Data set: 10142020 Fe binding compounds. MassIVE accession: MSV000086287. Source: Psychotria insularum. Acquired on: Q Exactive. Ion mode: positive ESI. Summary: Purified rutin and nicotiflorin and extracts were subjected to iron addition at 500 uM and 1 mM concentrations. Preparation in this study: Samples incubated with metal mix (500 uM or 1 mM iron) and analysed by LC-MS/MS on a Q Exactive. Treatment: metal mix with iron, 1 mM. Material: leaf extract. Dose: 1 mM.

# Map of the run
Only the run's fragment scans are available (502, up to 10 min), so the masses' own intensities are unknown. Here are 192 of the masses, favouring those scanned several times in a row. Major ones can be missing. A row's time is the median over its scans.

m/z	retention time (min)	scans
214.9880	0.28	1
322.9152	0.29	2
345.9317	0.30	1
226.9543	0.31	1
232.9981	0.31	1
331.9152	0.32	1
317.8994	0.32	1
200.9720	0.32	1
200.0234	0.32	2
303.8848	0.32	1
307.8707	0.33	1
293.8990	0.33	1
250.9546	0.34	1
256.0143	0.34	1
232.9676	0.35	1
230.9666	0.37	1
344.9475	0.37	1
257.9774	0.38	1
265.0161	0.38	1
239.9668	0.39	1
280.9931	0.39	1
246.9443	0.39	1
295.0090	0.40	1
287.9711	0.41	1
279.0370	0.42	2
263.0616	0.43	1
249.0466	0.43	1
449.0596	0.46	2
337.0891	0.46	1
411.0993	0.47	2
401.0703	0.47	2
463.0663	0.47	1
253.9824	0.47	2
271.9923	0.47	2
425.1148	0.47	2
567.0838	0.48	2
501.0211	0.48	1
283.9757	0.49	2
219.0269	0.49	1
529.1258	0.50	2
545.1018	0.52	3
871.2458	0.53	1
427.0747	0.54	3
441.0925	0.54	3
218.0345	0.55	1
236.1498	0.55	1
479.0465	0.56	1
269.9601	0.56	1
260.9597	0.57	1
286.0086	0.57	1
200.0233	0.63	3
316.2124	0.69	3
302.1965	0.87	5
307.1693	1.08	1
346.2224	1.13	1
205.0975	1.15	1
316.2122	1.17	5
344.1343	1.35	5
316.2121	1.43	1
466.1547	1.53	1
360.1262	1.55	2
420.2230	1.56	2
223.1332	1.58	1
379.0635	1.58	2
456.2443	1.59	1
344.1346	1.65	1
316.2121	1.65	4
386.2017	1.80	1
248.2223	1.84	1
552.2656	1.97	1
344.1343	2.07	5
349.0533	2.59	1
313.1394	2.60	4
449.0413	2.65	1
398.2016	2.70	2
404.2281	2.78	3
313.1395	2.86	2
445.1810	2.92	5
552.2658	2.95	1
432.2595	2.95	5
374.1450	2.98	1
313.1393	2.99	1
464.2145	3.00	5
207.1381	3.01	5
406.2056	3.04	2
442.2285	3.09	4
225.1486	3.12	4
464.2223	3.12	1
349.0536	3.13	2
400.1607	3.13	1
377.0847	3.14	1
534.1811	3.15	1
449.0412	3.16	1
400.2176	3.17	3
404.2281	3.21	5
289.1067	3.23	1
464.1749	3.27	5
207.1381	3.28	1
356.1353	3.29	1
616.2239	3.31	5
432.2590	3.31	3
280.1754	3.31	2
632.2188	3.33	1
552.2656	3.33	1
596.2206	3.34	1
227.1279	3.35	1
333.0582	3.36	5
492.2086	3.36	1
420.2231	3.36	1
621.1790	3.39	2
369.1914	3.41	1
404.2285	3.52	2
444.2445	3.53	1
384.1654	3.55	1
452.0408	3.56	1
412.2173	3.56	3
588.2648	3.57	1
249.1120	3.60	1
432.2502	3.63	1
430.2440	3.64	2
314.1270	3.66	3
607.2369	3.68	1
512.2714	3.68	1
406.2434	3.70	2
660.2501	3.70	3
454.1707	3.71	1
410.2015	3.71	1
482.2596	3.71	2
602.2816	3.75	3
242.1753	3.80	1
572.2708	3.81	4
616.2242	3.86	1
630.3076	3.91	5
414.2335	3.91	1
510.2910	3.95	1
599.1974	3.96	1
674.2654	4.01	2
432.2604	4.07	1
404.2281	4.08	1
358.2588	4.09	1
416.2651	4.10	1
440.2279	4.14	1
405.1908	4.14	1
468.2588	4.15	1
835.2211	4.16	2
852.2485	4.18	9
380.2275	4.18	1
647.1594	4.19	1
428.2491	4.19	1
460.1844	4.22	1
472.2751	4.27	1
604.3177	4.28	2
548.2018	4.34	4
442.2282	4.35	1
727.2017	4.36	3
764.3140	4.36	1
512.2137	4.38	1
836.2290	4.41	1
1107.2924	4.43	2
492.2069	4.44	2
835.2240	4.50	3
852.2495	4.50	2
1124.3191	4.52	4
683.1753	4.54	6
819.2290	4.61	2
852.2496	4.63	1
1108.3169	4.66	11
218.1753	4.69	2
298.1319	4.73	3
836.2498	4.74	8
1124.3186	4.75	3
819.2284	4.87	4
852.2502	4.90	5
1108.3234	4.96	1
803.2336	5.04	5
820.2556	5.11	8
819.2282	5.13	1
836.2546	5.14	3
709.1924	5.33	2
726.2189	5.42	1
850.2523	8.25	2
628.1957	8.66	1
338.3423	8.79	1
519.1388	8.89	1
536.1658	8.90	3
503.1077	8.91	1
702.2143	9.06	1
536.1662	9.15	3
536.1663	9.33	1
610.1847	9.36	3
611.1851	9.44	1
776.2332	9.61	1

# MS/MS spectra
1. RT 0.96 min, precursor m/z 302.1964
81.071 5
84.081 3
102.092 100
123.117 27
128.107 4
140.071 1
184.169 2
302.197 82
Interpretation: [M+H]+ of C15H27NO5; best candidate, uncertain: CC1(C)CC(OC(=O)CCC(=O)O)CC(C)(C)N1CCO. (p = 0.66).
Possible structures for C15H27NO5 [M+H]+ (probability): 0.66 CC1(C)CC(OC(=O)CCC(=O)O)CC(C)(C)N1CCO; 0.05 CC1(C)CC(O)CC(C)(C)N1CCOC(=O)CCC(=O)O; 0.04 CCON1C(C)(C)CC(OC(=O)CCC(=O)O)CC1(C)C; 0.03 CC(O)N1C(C)(C)CC(OC(=O)CCC(=O)O)CC1(C)C; 0.22 something else
Peak formulas, by exact mass: m/z 81.071 C6H9+; m/z 102.092 C5H12NO+; m/z 123.117 C9H15+; m/z 302.197 C15H28NO5+ precursor

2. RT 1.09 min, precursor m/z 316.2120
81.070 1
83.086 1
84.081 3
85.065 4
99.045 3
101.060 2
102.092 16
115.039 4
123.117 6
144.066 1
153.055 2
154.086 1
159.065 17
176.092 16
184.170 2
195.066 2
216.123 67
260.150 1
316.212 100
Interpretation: [M+H]+ of C16H29NO5; best candidate, uncertain: COC(=O)CCC(=O)OCCN1C(C)(C)CC(O)CC1(C)C. (p = 0.66).
Possible structures for C16H29NO5 [M+H]+ (probability): 0.66 COC(=O)CCC(=O)OCCN1C(C)(C)CC(O)CC1(C)C; 0.06 C=C(CC(=O)OC)OOCCN1C(C)(C)CC(O)CC1(C)C; 0.03 COC(=O)CCC(=O)OCCN1C(C)(C)CCC(O)C1(C)C; 0.25 something else
Peak formulas, by exact mass: m/z 84.081 C5H10N+; m/z 85.065 C5H9O+; m/z 102.092 C5H12NO+; m/z 115.039 C5H7O3+; m/z 123.117 C9H15+; m/z 159.065 C7H11O4+; m/z 176.092 C7H14NO4+; m/z 216.123 C10H18NO4+; m/z 316.212 C16H30NO5+ precursor

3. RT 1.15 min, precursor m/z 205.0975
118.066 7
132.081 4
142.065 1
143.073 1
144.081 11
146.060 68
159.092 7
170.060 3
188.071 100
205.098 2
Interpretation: Tryptophan, C11H12N2O2, [M+H]+, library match (level 2). SMILES NC(Cc1c[nH]c2ccccc12)C(=O)O Ambiguous: O=C(O)CNCc1c[nH]c2ccccc12 fits too.
Peak formulas, by exact mass: m/z 118.066 C8H8N+ loss of C3H5NO2; m/z 132.081 C9H10N+ loss of C2H3NO2; m/z 142.065 C10H8N+ loss of CH5NO2; m/z 144.081 C10H10N+ loss of CH3NO2; m/z 146.060 C9H8NO+ loss of C2H5NO; m/z 159.092 C10H11N2+ loss of CH2O2; m/z 170.060 C11H8NO+ loss of H2O + NH3; m/z 188.071 C11H10NO2+ loss of NH3; m/z 205.098 C11H13N2O2+ precursor

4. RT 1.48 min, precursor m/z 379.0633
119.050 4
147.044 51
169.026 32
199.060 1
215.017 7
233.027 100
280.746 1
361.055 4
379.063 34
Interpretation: [M+Na]+ of C15H16O10; best candidate, uncertain: Coumaroyl + C6H9O8, O=C(C=Cc1ccc(O)cc1)OC(C(=O)O)C(O)C(O)C(O)C(=O)O. (p = 0.67).
Possible structures for C15H16O10 [M+Na]+ (probability): 0.67 Coumaroyl + C6H9O8, O=C(C=Cc1ccc(O)cc1)OC(C(=O)O)C(O)C(O)C(O)C(=O)O; 0.33 something else
Peak formulas, by exact mass: m/z 119.050 C8H7O+; m/z 147.044 C9H7O2+; m/z 169.026 C9H6NaO2+; m/z 215.017 C6H8NaO7+; m/z 233.027 C6H10NaO8+; m/z 361.055 C15H14NaO9+ loss of H2O; m/z 379.063 C15H16NaO10+ precursor

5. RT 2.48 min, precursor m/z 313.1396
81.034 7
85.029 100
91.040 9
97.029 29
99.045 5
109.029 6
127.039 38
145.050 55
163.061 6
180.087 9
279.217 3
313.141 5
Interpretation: Likely Prulaurasin, N#CC(OC1OC(CO)C(O)C(O)C1O)c1ccccc1 or a close isomer (C14H17NO6, [M+NH4]+). (p = 0.84).
Peak formulas, by exact mass: m/z 81.034 C5H5O+; m/z 85.029 C4H5O2+; m/z 91.040 C3H7O3+; m/z 97.029 C5H5O2+; m/z 99.045 C5H7O2+; m/z 109.029 C6H5O2+; m/z 127.039 C6H7O3+; m/z 145.050 C6H9O4+; m/z 163.061 C6H11O5+; m/z 180.087 C6H14NO5+; m/z 313.141 C14H21N2O6+ precursor

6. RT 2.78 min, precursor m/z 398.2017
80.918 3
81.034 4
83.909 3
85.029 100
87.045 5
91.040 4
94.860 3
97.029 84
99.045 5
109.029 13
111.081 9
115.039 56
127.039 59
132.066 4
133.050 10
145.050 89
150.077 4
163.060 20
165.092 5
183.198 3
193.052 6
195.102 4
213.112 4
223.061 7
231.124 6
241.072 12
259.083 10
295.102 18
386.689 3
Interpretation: [M+NH4]+ of C16H28O10; a weak lead is C=C(C)CCOC1OC(COC2OCC(O)C(O)C2O)C(O)C(O)C1O or something close to it. (p = 0.52). Likely class: Fatty Acyls.
Possible structures for C16H28O10 [M+NH4]+ (probability): 0.08 C=C(C)CCOC1OC(COC2OCC(O)C(O)C2O)C(O)C(O)C1O; 0.05 C=C(C)CCOC1OC(COC2OC(CO)C(O)C2O)C(O)C(O)C1O; 0.05 CCC=CCOC1OC(COC2OCC(O)C(O)C2O)C(O)C(O)C1O; 0.82 something else
Peak formulas, by exact mass: m/z 81.034 C5H5O+; m/z 85.029 C4H5O2+; m/z 87.045 C4H7O2+; m/z 97.029 C5H5O2+; m/z 99.045 C5H7O2+; m/z 109.029 C6H5O2+; m/z 111.081 C7H11O+; m/z 115.039 C5H7O3+; m/z 127.039 C6H7O3+; m/z 133.050 C5H9O4+; m/z 145.050 C6H9O4+; m/z 150.077 C5H12NO4+; m/z 163.060 C6H11O5+; m/z 165.092 C10H13O2+; m/z 193.052 C10H9O4+; m/z 231.124 C11H19O5+; m/z 295.102 C11H19O9+

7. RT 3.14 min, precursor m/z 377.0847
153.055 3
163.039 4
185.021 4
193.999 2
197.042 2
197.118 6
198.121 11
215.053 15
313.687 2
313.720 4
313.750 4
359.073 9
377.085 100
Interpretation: [M+Na]+ of C16H18O9: Chlorogenic Acid, O=C(C=Cc1ccc(O)c(O)c1)OC1CC(O)(C(=O)O)CC(O)C1O, or an isomer much like it. (p = 0.99). Likely class: Organooxygen compounds.
Possible structures for C16H18O9 [M+Na]+ (probability): 0.33 Chlorogenic Acid, O=C(C=Cc1ccc(O)c(O)c1)OC1CC(O)(C(=O)O)CC(O)C1O; 0.08 Cryptochlorogenic acid, O=C(C=Cc1ccc(O)c(O)c1)OC1C(O)CC(O)(C(=O)O)CC1O; 0.07 1-Caffeoylquinic acid, O=C(C=Cc1ccc(O)c(O)c1)OC1(C(=O)O)CC(O)C(O)C(O)C1; 0.04 O=C(C=Cc1cccc(O)c1O)OC1CC(O)(C(=O)O)CC(O)C1O; 0.48 something else
Peak formulas, by exact mass: m/z 153.055 C8H9O3+; m/z 163.039 C9H7O3+; m/z 185.021 C9H6NaO3+; m/z 197.042 C7H10NaO5+; m/z 215.053 C7H12NaO6+; m/z 359.073 C16H16NaO8+ loss of H2O; m/z 377.085 C16H18NaO9+ precursor

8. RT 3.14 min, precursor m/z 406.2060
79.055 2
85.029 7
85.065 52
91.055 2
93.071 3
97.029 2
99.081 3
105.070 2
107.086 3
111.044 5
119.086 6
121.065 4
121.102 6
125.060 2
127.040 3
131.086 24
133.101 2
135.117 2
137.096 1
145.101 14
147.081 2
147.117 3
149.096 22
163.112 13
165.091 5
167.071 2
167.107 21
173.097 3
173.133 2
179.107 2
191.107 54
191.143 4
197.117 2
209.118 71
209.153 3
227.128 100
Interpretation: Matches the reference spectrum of 12:4+3O fatty acyl hexoside. Formula C18H28O9, ion [M+NH4]+, structure O=C(O)CC1CCC(=O)C1CC=CCCOC1OC(CO)C(O)C(O)C1O. Regioisomers cannot be ruled out by MS2.
Peak formulas, by exact mass: m/z 79.055 C6H7+; m/z 85.029 C4H5O2+; m/z 85.065 C5H9O+; m/z 91.055 C7H7+; m/z 93.071 C7H9+; m/z 97.029 C5H5O2+; m/z 99.081 C6H11O+; m/z 105.070 C8H9+; m/z 107.086 C8H11+; m/z 111.044 C6H7O2+; m/z 119.086 C9H11+; m/z 121.065 C8H9O+; m/z 121.102 C9H13+; m/z 125.060 C7H9O2+; m/z 131.086 C10H11+; m/z 135.117 C10H15+; m/z 137.096 C9H13O+; m/z 145.101 C11H13+; m/z 147.081 C10H11O+; m/z 149.096 C10H13O+; m/z 163.112 C11H15O+; m/z 165.091 C10H13O2+; m/z 167.107 C10H15O2+; m/z 173.097 C12H13O+; m/z 191.107 C12H15O2+; m/z 209.118 C12H17O3+; m/z 227.128 C12H19O4+

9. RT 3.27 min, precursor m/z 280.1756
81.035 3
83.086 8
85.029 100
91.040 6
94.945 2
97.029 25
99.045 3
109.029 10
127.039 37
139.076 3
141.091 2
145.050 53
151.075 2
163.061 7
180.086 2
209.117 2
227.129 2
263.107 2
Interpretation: [M+NH4]+ of C12H22O6; a weak lead is CCC=CCCOC1OC(CO)C(O)C(O)C1O or something close to it. (p = 0.60).
Peak formulas, by exact mass: m/z 83.086 C6H11+; m/z 85.029 C4H5O2+; m/z 91.040 C3H7O3+; m/z 97.029 C5H5O2+; m/z 109.029 C6H5O2+; m/z 127.039 C6H7O3+; m/z 145.050 C6H9O4+; m/z 163.061 C6H11O5+

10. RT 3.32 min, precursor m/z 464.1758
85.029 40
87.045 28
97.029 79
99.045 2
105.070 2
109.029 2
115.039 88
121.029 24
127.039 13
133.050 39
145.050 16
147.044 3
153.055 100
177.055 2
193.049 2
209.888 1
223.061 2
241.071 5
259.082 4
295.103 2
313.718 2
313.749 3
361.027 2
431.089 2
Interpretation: Level 3: C19H26O12 | [M+NH4]+ | Gaultherin or isomer | COC(=O)c1ccccc1OC1OC(COC2OCC(O)C(O)C2O)C(O)C(O)C1O.
Peak formulas, by exact mass: m/z 85.029 C4H5O2+; m/z 87.045 C4H7O2+; m/z 97.029 C5H5O2+; m/z 99.045 C5H7O2+; m/z 109.029 C6H5O2+; m/z 115.039 C5H7O3+; m/z 121.029 C7H5O2+; m/z 127.039 C6H7O3+; m/z 133.050 C5H9O4+; m/z 145.050 C6H9O4+; m/z 153.055 C8H9O3+; m/z 223.061 C11H11O5+; m/z 241.071 C11H13O6+; m/z 259.082 C11H15O7+; m/z 295.103 C11H19O9+

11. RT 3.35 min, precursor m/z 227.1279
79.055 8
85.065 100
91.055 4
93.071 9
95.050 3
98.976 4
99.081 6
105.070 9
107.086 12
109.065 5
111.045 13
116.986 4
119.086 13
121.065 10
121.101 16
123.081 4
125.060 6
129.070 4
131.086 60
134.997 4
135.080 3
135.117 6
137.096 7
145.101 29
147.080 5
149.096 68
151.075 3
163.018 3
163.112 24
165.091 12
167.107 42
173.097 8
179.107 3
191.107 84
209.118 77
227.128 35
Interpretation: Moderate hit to 12-hydroxyjasmonic acid, O=C(O)CC1CCC(=O)C1CC=CCCO; C12H18O4 as [M+H]+. The formula is firmer than the structure.
Peak formulas, by exact mass: m/z 79.055 C6H7+; m/z 85.065 C5H9O+; m/z 93.071 C7H9+; m/z 105.070 C8H9+; m/z 111.045 C6H7O2+; m/z 119.086 C9H11+; m/z 125.060 C7H9O2+; m/z 131.086 C10H11+; m/z 137.096 C9H13O+ loss of C3H6O3; m/z 145.101 C11H13+; m/z 147.080 C10H11O+; m/z 149.096 C10H13O+ loss of C2H6O3; m/z 163.112 C11H15O+ loss of CH2O2 + H2O; m/z 165.091 C10H13O2+ loss of C2H6O2; m/z 167.107 C10H15O2+ loss of C2H4O2; m/z 173.097 C12H13O+ loss of 3 H2O; m/z 191.107 C12H15O2+ loss of 2 H2O; m/z 209.118 C12H17O3+ loss of H2O; m/z 227.128 C12H19O4+ precursor

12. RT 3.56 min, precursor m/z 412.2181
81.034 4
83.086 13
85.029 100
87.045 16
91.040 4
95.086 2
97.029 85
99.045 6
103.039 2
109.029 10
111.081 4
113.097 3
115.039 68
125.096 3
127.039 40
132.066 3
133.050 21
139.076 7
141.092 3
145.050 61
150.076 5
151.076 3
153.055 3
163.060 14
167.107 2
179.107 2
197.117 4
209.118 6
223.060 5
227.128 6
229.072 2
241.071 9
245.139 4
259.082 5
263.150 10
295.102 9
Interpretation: C17H30O10, [M+NH4]+: 3-Hexenylvicianoside or an isomer (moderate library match). CCC=CCCOC1OC(COC2OCC(O)C(O)C2O)C(O)C(O)C1O.
Peak formulas, by exact mass: m/z 83.086 C6H11+; m/z 85.029 C4H5O2+; m/z 91.040 C3H7O3+; m/z 97.029 C5H5O2+; m/z 99.045 C5H7O2+; m/z 103.039 C4H7O3+; m/z 109.029 C6H5O2+; m/z 111.081 C7H11O+; m/z 115.039 C5H7O3+; m/z 127.039 C6H7O3+; m/z 133.050 C5H9O4+; m/z 139.076 C8H11O2+; m/z 141.092 C8H13O2+; m/z 145.050 C6H9O4+; m/z 150.076 C5H12NO4+; m/z 151.076 C9H11O2+; m/z 163.060 C6H11O5+; m/z 179.107 C11H15O2+; m/z 197.117 C11H17O3+; m/z 209.118 C12H17O3+; m/z 223.060 C11H11O5+; m/z 245.139 C12H21O5+; m/z 263.150 C12H23O6+; m/z 295.102 C11H19O9+

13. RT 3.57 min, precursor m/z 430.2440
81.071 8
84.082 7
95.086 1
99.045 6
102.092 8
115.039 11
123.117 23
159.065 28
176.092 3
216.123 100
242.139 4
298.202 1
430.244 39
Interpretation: Likely COC(=O)CCC(=O)OCCN1C(C)(C)CC(OC(=O)CCC(=O)OC)CC1(C)C (C21H35NO8, [M+H]+). (p = 0.78). Likely class: Carboxylic acids and derivatives.
Possible structures for C21H35NO8 [M+H]+ (probability): 0.78 COC(=O)CCC(=O)OCCN1C(C)(C)CC(OC(=O)CCC(=O)OC)CC1(C)C; 0.22 something else
Peak formulas, by exact mass: m/z 81.071 C6H9+; m/z 84.082 C5H10N+ tetrahydropyridinium (piperidine type); m/z 99.045 C5H7O2+; m/z 102.092 C5H12NO+; m/z 115.039 C5H7O3+ from *C(=O)CCC(=O)OC; m/z 123.117 C9H15+; m/z 159.065 C7H11O4+ from *CCOC(=O)CCC(=O)OC; m/z 216.123 C10H18NO4+; m/z 242.139 C12H20NO4+; m/z 430.244 C21H36NO8+ precursor

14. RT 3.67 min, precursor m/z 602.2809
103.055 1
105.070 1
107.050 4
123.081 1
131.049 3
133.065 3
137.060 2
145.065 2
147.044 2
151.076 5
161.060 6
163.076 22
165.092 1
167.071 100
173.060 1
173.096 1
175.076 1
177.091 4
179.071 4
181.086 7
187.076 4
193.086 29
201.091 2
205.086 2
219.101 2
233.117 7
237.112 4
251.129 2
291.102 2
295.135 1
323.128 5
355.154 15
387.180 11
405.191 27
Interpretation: [M+NH4]+ of C28H40O13; a weak lead is COc1cc(CC(CO)C(COC2OC(CO)C(O)C(O)C2O)Cc2cc(OC)c(O)c(OC)c2)cc(OC)c1O or something close to it. (p = 0.51).
Possible structures for C28H40O13 [M+NH4]+ (probability): 0.23 COc1cc(CC(CO)C(COC2OC(CO)C(O)C(O)C2O)Cc2cc(OC)c(O)c(OC)c2)cc(OC)c1O; 0.04 COCC(Cc1cc(OC)c(O)c(OC)c1)C(COC1OC(CO)C(O)C(O)C1O)Cc1cc(O)c(O)c(OC)c1; 0.03 COc1cc(CC(CO)C(CO)Cc2cc(OC)c(OC3OC(CO)C(O)C(O)C3O)c(OC)c2)cc(OC)c1O; 0.70 something else
Peak formulas, by exact mass: m/z 107.050 C7H7O+; m/z 151.076 C9H11O2+; m/z 161.060 C10H9O2+; m/z 163.076 C10H11O2+; m/z 167.071 C9H11O3+; m/z 177.091 C11H13O2+; m/z 179.071 C10H11O3+; m/z 181.086 C10H13O3+; m/z 187.076 C12H11O2+; m/z 193.086 C11H13O3+; m/z 233.117 C14H17O3+; m/z 237.112 C13H17O4+; m/z 323.128 C20H19O4+; m/z 405.191 C22H29O7+

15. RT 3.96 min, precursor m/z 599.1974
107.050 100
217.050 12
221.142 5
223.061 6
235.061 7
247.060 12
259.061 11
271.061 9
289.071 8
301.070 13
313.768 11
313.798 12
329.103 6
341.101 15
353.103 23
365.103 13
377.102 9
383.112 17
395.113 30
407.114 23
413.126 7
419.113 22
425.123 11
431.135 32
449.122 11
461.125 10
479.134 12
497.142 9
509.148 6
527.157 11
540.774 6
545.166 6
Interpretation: Likely Phloretin + C-Hex, C-Hex, O=C(CCc1ccc(O)cc1)c1c(O)c(C2OC(CO)C(O)C(O)C2O)c(O)c(C2OC(CO)C(O)C(O)C2O)c1O (C27H34O15, [M+H]+). (p = 0.73). Likely class: Linear 1,3-diarylpropanoids.
Possible structures for C27H34O15 [M+H]+ (probability): 0.73 Phloretin + C-Hex, C-Hex, O=C(CCc1ccc(O)cc1)c1c(O)c(C2OC(CO)C(O)C(O)C2O)c(O)c(C2OC(CO)C(O)C(O)C2O)c1O; 0.04 O=C(CCc1cc(C2OC(CO)C(O)C(O)C2O)c(O)c(C2OC(CO)C(O)C(O)C2O)c1)c1c(O)cc(O)cc1O; 0.23 something else
Peak formulas, by exact mass: m/z 107.050 C7H7O+ hydroxybenzyl; m/z 217.050 C12H9O4+; m/z 223.061 C11H11O5+; m/z 235.061 C12H11O5+; m/z 247.060 C13H11O5+; m/z 259.061 C14H11O5+; m/z 271.061 C15H11O5+; m/z 289.071 C15H13O6+; m/z 329.103 C18H17O6+; m/z 341.101 C19H17O6+; m/z 419.113 C24H19O7+; m/z 431.135 C22H23O9+; m/z 449.122 C25H21O8+; m/z 479.134 C26H23O9+; m/z 509.148 C27H25O10+; m/z 527.157 C27H27O11+; m/z 545.166 C27H29O12+ loss of 3 H2O

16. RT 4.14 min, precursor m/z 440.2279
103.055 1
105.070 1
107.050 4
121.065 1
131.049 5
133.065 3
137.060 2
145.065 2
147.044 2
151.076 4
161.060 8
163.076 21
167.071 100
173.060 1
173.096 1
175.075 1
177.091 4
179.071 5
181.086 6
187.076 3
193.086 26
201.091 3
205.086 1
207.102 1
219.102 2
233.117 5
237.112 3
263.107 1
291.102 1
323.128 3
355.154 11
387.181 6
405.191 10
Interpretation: [M+NH4]+ of C22H30O8; best candidate, uncertain: 5,5'-Dimethoxysecoisolariciresinol, COc1cc(CC(CO)C(CO)Cc2cc(OC)c(O)c(OC)c2)cc(OC)c1O. (p = 0.54).
Possible structures for C22H30O8 [M+NH4]+ (probability): 0.54 5,5'-Dimethoxysecoisolariciresinol, COc1cc(CC(CO)C(CO)Cc2cc(OC)c(O)c(OC)c2)cc(OC)c1O; 0.46 something else
Peak formulas, by exact mass: m/z 131.049 C9H7O+; m/z 151.076 C9H11O2+; m/z 161.060 C10H9O2+; m/z 163.076 C10H11O2+; m/z 167.071 C9H11O3+; m/z 179.071 C10H11O3+; m/z 181.086 C10H13O3+; m/z 193.086 C11H13O3+; m/z 233.117 C14H17O3+; m/z 355.154 C21H23O5+; m/z 387.181 C22H27O6+ loss of 2 H2O + NH3; m/z 405.191 C22H29O7+ loss of H2O + NH3

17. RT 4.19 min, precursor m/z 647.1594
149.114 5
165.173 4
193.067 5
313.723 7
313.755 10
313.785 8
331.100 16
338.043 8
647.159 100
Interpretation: Likely isorhamnetin-3-O-rutinoside, COc1cc(-c2oc3cc(O)cc(O)c3c(=O)c2OC2OC(COC3OC(C)C(O)C(O)C3O)C(O)C(O)C2O)ccc1O or a close isomer (C28H32O16, [M+Na]+).

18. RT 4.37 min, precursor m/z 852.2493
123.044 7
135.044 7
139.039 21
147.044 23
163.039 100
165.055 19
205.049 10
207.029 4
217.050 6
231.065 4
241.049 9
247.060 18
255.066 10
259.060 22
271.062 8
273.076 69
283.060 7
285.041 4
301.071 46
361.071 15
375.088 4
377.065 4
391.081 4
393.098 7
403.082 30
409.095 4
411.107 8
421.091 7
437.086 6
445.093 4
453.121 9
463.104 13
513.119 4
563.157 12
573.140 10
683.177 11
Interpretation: C45H42NO16+; most likely C45H38O16 as [M+NH4]+. No structure assigned. (p = 0.98).
Possible structures for C45H38O16 [M+NH4]+ (probability): 0.19 Fisetinidol-(4beta->8)-catechin-(6->4beta)-ent-fisetinidol, Oc1ccc2c(c1)OC(c1ccc(O)c(O)c1)C(O)C2c1c(O)c2c(c(C3c4ccc(O)cc4OC(c4ccc(O)c(O)c4)C3O)c1O)OC(c1ccc(O)c(O)c1)C(O)C2; 0.10 Oc1ccc(C2c3c(O)c(C4c5ccc(O)cc5OC(c5ccc(O)c(O)c5)C4O)c4c(c3OC(c3ccc(O)c(O)c3)C2O)CC(O)C(c2ccc(O)c(O)c2)O4)c(O)c1; 0.03 Oc1ccc(C2c3c4c(c(O)c(C5c6ccc(O)cc6OC(c6ccc(O)c(O)c6)C5O)c3OC(c3ccc(O)c(O)c3)C2O)CC(O)C(c2ccc(O)c(O)c2)O4)c(O)c1; 0.68 something else
Peak formulas, by exact mass: m/z 123.044 C7H7O2+; m/z 135.044 C8H7O2+; m/z 139.039 C7H7O3+; m/z 147.044 C9H7O2+; m/z 163.039 C9H7O3+; m/z 165.055 C9H9O3+; m/z 205.049 C11H9O4+; m/z 217.050 C12H9O4+; m/z 231.065 C13H11O4+; m/z 241.049 C14H9O4+; m/z 247.060 C13H11O5+; m/z 255.066 C15H11O4+; m/z 259.060 C14H11O5+; m/z 271.062 C15H11O5+; m/z 273.076 C15H13O5+; m/z 283.060 C16H11O5+; m/z 285.041 C15H9O6+; m/z 301.071 C16H13O6+; m/z 361.071 C21H13O6+; m/z 375.088 C22H15O6+; m/z 391.081 C22H15O7+; m/z 393.098 C22H17O7+; m/z 403.082 C23H15O7+; m/z 437.086 C23H17O9+; m/z 445.093 C25H17O8+; m/z 453.121 C24H21O9+; m/z 463.104 C25H19O9+; m/z 563.157 C30H27O11+; m/z 573.140 C31H25O11+; m/z 683.177 C37H31O13+

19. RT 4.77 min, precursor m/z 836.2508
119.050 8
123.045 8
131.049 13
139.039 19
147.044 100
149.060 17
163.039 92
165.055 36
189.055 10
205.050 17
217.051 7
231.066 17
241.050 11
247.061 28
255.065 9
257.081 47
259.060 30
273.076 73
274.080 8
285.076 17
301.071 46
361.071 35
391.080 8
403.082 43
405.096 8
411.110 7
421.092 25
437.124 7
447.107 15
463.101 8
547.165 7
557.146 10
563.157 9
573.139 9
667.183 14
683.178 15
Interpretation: C45H42NO15+; most likely C45H38O15 as [M+NH4]+. No structure assigned. (p = 0.98).
Possible structures for C45H38O15 [M+NH4]+ (probability): 0.07 Oc1ccc(C2c3c(O)c(C4CC(c5ccc(O)c(O)c5)Oc5cc(O)ccc54)c4c(c3OC(c3ccc(O)c(O)c3)C2O)CC(O)C(c2ccc(O)c(O)c2)O4)c(O)c1 (in silico); 0.04 Oc1ccc(C2c3c4c(c(O)c(C5CC(c6ccc(O)c(O)c6)Oc6cc(O)ccc65)c3OC(c3ccc(O)c(O)c3)C2O)CC(O)C(c2ccc(O)c(O)c2)O4)c(O)c1 (in silico); 0.89 something else
Peak formulas, by exact mass: m/z 119.050 C8H7O+; m/z 123.045 C7H7O2+; m/z 131.049 C9H7O+; m/z 139.039 C7H7O3+; m/z 147.044 C9H7O2+; m/z 149.060 C9H9O2+; m/z 163.039 C9H7O3+; m/z 165.055 C9H9O3+; m/z 189.055 C11H9O3+; m/z 205.050 C11H9O4+; m/z 217.051 C12H9O4+; m/z 231.066 C13H11O4+; m/z 241.050 C14H9O4+; m/z 247.061 C13H11O5+; m/z 255.065 C15H11O4+; m/z 257.081 C15H13O4+; m/z 259.060 C14H11O5+; m/z 273.076 C15H13O5+; m/z 285.076 C16H13O5+; m/z 301.071 C16H13O6+; m/z 361.071 C21H13O6+; m/z 403.082 C23H15O7+; m/z 405.096 C23H17O7+; m/z 411.110 C22H19O8+; m/z 421.092 C23H17O8+; m/z 437.124 C24H21O8+; m/z 447.107 C25H19O8+; m/z 557.146 C31H25O10+; m/z 563.157 C30H27O11+; m/z 573.139 C31H25O11+; m/z 667.183 C37H31O12+; m/z 683.178 C37H31O13+

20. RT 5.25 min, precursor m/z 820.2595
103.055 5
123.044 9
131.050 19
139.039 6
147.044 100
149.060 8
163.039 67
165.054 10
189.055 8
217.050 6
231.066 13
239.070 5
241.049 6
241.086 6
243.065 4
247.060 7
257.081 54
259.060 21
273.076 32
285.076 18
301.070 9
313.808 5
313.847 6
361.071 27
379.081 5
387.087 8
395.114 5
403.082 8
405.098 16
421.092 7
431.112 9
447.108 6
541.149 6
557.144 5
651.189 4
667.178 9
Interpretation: C45H42NO14+; most likely C45H38O14 as [M+NH4]+. No structure assigned. A better scan would help confirm this. (p = 0.87).
Peak formulas, by exact mass: m/z 103.055 C8H7+; m/z 123.044 C7H7O2+; m/z 131.050 C9H7O+; m/z 139.039 C7H7O3+; m/z 147.044 C9H7O2+; m/z 149.060 C9H9O2+; m/z 163.039 C9H7O3+; m/z 165.054 C9H9O3+; m/z 189.055 C11H9O3+; m/z 217.050 C12H9O4+; m/z 231.066 C13H11O4+; m/z 239.070 C15H11O3+; m/z 241.049 C14H9O4+; m/z 241.086 C15H13O3+; m/z 243.065 C14H11O4+; m/z 247.060 C13H11O5+; m/z 257.081 C15H13O4+; m/z 259.060 C14H11O5+; m/z 273.076 C15H13O5+; m/z 285.076 C16H13O5+; m/z 301.070 C16H13O6+; m/z 361.071 C21H13O6+; m/z 379.081 C21H15O7+; m/z 387.087 C23H15O6+; m/z 395.114 C22H19O7+; m/z 403.082 C23H15O7+; m/z 405.098 C23H17O7+; m/z 421.092 C23H17O8+; m/z 431.112 C25H19O7+; m/z 447.108 C25H19O8+; m/z 541.149 C31H25O9+; m/z 557.144 C31H25O10+

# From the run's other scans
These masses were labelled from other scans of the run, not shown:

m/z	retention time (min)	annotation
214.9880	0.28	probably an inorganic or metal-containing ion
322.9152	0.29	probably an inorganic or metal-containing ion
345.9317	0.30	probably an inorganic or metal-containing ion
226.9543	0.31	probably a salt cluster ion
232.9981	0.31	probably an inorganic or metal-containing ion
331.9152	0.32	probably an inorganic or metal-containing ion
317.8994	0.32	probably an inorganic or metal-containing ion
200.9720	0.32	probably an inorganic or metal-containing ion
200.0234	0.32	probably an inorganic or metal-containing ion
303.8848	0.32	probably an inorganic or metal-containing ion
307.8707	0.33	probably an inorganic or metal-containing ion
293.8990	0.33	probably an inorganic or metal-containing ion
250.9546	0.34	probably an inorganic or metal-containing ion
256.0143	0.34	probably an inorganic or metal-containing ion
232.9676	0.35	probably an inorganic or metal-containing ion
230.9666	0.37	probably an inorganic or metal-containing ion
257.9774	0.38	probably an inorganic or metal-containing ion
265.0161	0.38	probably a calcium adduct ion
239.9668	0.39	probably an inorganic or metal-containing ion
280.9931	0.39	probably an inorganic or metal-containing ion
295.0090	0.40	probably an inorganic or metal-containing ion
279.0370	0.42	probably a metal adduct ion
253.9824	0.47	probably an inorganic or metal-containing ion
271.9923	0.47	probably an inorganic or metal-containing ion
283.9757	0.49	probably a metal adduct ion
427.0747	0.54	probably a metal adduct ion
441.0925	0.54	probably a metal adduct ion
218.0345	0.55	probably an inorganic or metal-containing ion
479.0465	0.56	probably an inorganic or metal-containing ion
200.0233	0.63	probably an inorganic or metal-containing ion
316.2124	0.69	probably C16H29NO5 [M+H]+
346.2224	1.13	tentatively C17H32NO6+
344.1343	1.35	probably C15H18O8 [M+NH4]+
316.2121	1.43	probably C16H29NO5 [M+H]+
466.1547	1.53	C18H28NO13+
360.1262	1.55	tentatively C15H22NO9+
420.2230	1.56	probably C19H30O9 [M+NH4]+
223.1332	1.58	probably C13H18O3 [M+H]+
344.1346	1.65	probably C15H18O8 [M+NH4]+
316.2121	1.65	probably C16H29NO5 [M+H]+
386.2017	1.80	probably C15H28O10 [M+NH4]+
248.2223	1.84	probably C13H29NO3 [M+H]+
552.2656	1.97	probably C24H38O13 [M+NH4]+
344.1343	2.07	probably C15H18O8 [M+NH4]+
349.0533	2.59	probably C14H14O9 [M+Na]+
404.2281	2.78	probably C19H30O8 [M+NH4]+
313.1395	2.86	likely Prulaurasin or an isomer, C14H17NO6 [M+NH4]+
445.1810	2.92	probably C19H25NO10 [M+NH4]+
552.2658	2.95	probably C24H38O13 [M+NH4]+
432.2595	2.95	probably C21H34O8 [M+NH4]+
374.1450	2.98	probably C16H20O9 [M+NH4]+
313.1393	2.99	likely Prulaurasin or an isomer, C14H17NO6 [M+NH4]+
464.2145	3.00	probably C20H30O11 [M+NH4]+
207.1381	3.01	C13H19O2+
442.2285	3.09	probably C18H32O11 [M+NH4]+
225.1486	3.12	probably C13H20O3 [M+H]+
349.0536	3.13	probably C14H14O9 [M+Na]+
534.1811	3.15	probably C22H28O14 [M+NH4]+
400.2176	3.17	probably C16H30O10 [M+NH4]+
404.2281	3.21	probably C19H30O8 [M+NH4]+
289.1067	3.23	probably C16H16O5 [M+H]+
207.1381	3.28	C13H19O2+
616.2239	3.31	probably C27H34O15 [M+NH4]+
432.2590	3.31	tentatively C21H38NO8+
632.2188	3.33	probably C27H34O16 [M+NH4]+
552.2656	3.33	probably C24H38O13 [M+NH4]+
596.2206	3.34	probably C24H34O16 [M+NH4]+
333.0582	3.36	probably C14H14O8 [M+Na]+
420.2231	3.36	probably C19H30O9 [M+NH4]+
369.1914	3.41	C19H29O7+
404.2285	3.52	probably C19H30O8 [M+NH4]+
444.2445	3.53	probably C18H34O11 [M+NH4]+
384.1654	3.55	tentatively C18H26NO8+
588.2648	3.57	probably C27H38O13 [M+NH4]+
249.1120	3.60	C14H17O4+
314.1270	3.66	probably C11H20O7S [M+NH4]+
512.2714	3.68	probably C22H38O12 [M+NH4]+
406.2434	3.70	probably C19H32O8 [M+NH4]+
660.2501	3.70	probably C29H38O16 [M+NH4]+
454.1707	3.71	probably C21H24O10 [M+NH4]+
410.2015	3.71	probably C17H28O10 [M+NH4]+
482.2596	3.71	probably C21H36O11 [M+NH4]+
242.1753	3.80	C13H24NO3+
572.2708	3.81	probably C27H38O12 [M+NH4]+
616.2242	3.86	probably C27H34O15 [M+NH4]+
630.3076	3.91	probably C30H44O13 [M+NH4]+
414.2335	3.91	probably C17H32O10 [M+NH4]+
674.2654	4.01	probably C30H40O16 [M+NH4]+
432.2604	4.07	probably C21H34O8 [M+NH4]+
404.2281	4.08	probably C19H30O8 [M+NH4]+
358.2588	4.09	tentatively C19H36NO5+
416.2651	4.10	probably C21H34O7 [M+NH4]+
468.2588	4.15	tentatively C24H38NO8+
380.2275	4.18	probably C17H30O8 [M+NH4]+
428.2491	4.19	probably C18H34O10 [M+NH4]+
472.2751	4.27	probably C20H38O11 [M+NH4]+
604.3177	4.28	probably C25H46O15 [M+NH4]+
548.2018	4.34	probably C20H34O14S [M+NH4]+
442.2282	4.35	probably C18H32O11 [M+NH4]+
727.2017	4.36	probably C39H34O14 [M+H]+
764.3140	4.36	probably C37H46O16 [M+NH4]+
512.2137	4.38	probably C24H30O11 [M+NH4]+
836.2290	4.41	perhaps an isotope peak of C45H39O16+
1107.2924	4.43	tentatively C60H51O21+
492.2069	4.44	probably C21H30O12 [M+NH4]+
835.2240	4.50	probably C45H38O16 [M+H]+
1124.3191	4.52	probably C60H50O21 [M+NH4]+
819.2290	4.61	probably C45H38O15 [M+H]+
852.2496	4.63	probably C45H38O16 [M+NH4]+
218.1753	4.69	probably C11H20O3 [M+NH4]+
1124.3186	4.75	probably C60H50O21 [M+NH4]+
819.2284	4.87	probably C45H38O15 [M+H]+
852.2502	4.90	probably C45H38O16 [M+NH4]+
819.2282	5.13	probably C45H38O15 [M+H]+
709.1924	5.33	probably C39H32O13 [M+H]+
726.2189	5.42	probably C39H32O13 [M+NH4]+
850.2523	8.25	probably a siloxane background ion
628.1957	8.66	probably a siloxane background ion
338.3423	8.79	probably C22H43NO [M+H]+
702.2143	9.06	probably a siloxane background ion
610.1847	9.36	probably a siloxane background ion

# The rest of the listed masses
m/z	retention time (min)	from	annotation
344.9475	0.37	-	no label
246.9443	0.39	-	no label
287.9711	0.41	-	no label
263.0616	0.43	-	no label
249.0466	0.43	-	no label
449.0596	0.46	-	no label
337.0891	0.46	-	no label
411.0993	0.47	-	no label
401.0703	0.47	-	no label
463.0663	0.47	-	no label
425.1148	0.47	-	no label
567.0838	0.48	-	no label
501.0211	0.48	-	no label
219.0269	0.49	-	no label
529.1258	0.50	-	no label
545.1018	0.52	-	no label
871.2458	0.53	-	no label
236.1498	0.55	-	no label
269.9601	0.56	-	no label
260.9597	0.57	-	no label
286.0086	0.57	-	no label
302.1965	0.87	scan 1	tentatively CC1(C)CC(OC(=O)CCC(=O)O)CC(C)(C)N1CCO, C15H27NO5 [M+H]+, usually a lab contaminant
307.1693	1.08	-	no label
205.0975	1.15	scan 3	putatively Tryptophan or an isomer, C11H12N2O2 [M+H]+
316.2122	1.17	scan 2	tentatively COC(=O)CCC(=O)OCCN1C(C)(C)CC(O)CC1(C)C, C16H29NO5 [M+H]+, usually a lab contaminant
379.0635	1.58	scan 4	tentatively Coumaroyl + C6H9O8, C15H16O10 [M+Na]+
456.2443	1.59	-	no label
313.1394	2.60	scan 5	likely Prulaurasin or an isomer, C14H17NO6 [M+NH4]+
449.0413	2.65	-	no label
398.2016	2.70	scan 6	tentatively C=C(C)CCOC1OC(COC2OCC(O)C(O)C2O)C(O)C(O)C1O or an isomer, C16H28O10 [M+NH4]+
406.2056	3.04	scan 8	putatively 12:4+3O fatty acyl hexoside or an isomer, C18H28O9 [M+NH4]+
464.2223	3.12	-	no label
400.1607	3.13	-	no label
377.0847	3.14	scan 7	Chlorogenic Acid or an isomer, C16H18O9 [M+Na]+
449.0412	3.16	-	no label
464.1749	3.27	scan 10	tentatively Gaultherin or an isomer, C19H26O12 [M+NH4]+
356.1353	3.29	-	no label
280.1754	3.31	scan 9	tentatively CCC=CCCOC1OC(CO)C(O)C(O)C1O or an isomer, C12H22O6 [M+NH4]+
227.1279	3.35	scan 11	tentatively 12-hydroxyjasmonic acid or an isomer, C12H18O4 [M+H]+
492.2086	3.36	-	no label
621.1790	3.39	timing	probably [M+Na]+ of the molecule that gives 616.2239 (C27H34O15)
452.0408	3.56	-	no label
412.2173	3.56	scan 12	tentatively 3-Hexenylvicianoside or an isomer, C17H30O10 [M+NH4]+
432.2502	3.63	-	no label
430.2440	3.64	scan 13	likely COC(=O)CCC(=O)OCCN1C(C)(C)CC(OC(=O)CCC(=O)OC)CC1(C)C, C21H35NO8 [M+H]+, usually a lab contaminant
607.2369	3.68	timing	probably [M+Na]+ of the molecule that gives 602.2816 (C28H40O13)
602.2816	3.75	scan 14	tentatively COc1cc(CC(CO)C(COC2OC(CO)C(O)C(O)C2O)Cc2cc(OC)c(O)c(OC)c2)cc(OC)c1O or an isomer, C28H40O13 [M+NH4]+
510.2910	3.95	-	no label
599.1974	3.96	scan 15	likely Phloretin + C-Hex, C-Hex, C27H34O15 [M+H]+
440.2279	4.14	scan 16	tentatively 5,5'-Dimethoxysecoisolariciresinol, C22H30O8 [M+NH4]+
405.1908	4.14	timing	probably [M+H-H2O]+ of the molecule that gives 440.2279 (tentatively 5,5'-Dimethoxysecoisolariciresinol)
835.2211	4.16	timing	probably [M+H]+ of the molecule that gives 852.2485 (C45H38O16)
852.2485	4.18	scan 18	probably C45H38O16 [M+NH4]+
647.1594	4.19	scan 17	likely isorhamnetin-3-O-rutinoside or an isomer, C28H32O16 [M+Na]+
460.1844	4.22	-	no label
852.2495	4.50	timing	probably [M+NH4]+ of the molecule that gives 835.2240 (C45H38O16)
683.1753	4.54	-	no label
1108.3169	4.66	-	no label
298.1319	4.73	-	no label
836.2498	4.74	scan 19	probably C45H38O15 [M+NH4]+
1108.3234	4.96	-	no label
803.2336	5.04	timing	probably [M+H]+ of the molecule that gives 820.2556 (C45H38O14)
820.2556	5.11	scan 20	probably C45H38O14 [M+NH4]+
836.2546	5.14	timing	probably [M+NH4]+ of the molecule that gives 819.2282 (C45H38O15)
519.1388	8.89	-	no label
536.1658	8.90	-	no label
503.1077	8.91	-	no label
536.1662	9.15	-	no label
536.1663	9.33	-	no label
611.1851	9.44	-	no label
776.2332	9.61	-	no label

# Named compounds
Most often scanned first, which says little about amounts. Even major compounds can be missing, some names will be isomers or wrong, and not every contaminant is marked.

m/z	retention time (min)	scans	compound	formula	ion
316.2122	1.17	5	tentatively COC(=O)CCC(=O)OCCN1C(C)(C)CC(O)CC1(C)C, usually a lab contaminant	C16H29NO5	[M+H]+
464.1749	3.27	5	tentatively Gaultherin or an isomer	C19H26O12	[M+NH4]+
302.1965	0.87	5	tentatively CC1(C)CC(OC(=O)CCC(=O)O)CC(C)(C)N1CCO, usually a lab contaminant	C15H27NO5	[M+H]+
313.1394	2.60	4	likely Prulaurasin or an isomer	C14H17NO6	[M+NH4]+
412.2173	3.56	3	tentatively 3-Hexenylvicianoside or an isomer	C17H30O10	[M+NH4]+
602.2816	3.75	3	tentatively COc1cc(CC(CO)C(COC2OC(CO)C(O)C(O)C2O)Cc2cc(OC)c(O)c(OC)c2)cc(OC)c1O or an isomer	C28H40O13	[M+NH4]+
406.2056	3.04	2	putatively 12:4+3O fatty acyl hexoside or an isomer	C18H28O9	[M+NH4]+
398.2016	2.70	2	tentatively C=C(C)CCOC1OC(COC2OCC(O)C(O)C2O)C(O)C(O)C1O or an isomer	C16H28O10	[M+NH4]+
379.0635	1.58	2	tentatively Coumaroyl + C6H9O8	C15H16O10	[M+Na]+
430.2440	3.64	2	likely COC(=O)CCC(=O)OCCN1C(C)(C)CC(OC(=O)CCC(=O)OC)CC1(C)C, usually a lab contaminant	C21H35NO8	[M+H]+
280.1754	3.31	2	tentatively CCC=CCCOC1OC(CO)C(O)C(O)C1O or an isomer	C12H22O6	[M+NH4]+
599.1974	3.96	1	likely Phloretin + C-Hex, C-Hex	C27H34O15	[M+H]+
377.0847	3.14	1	Chlorogenic Acid or an isomer	C16H18O9	[M+Na]+
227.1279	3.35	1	tentatively 12-hydroxyjasmonic acid or an isomer	C12H18O4	[M+H]+
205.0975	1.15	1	putatively Tryptophan or an isomer	C11H12N2O2	[M+H]+
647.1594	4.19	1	likely isorhamnetin-3-O-rutinoside or an isomer	C28H32O16	[M+Na]+
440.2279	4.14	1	tentatively 5,5'-Dimethoxysecoisolariciresinol	C22H30O8	[M+NH4]+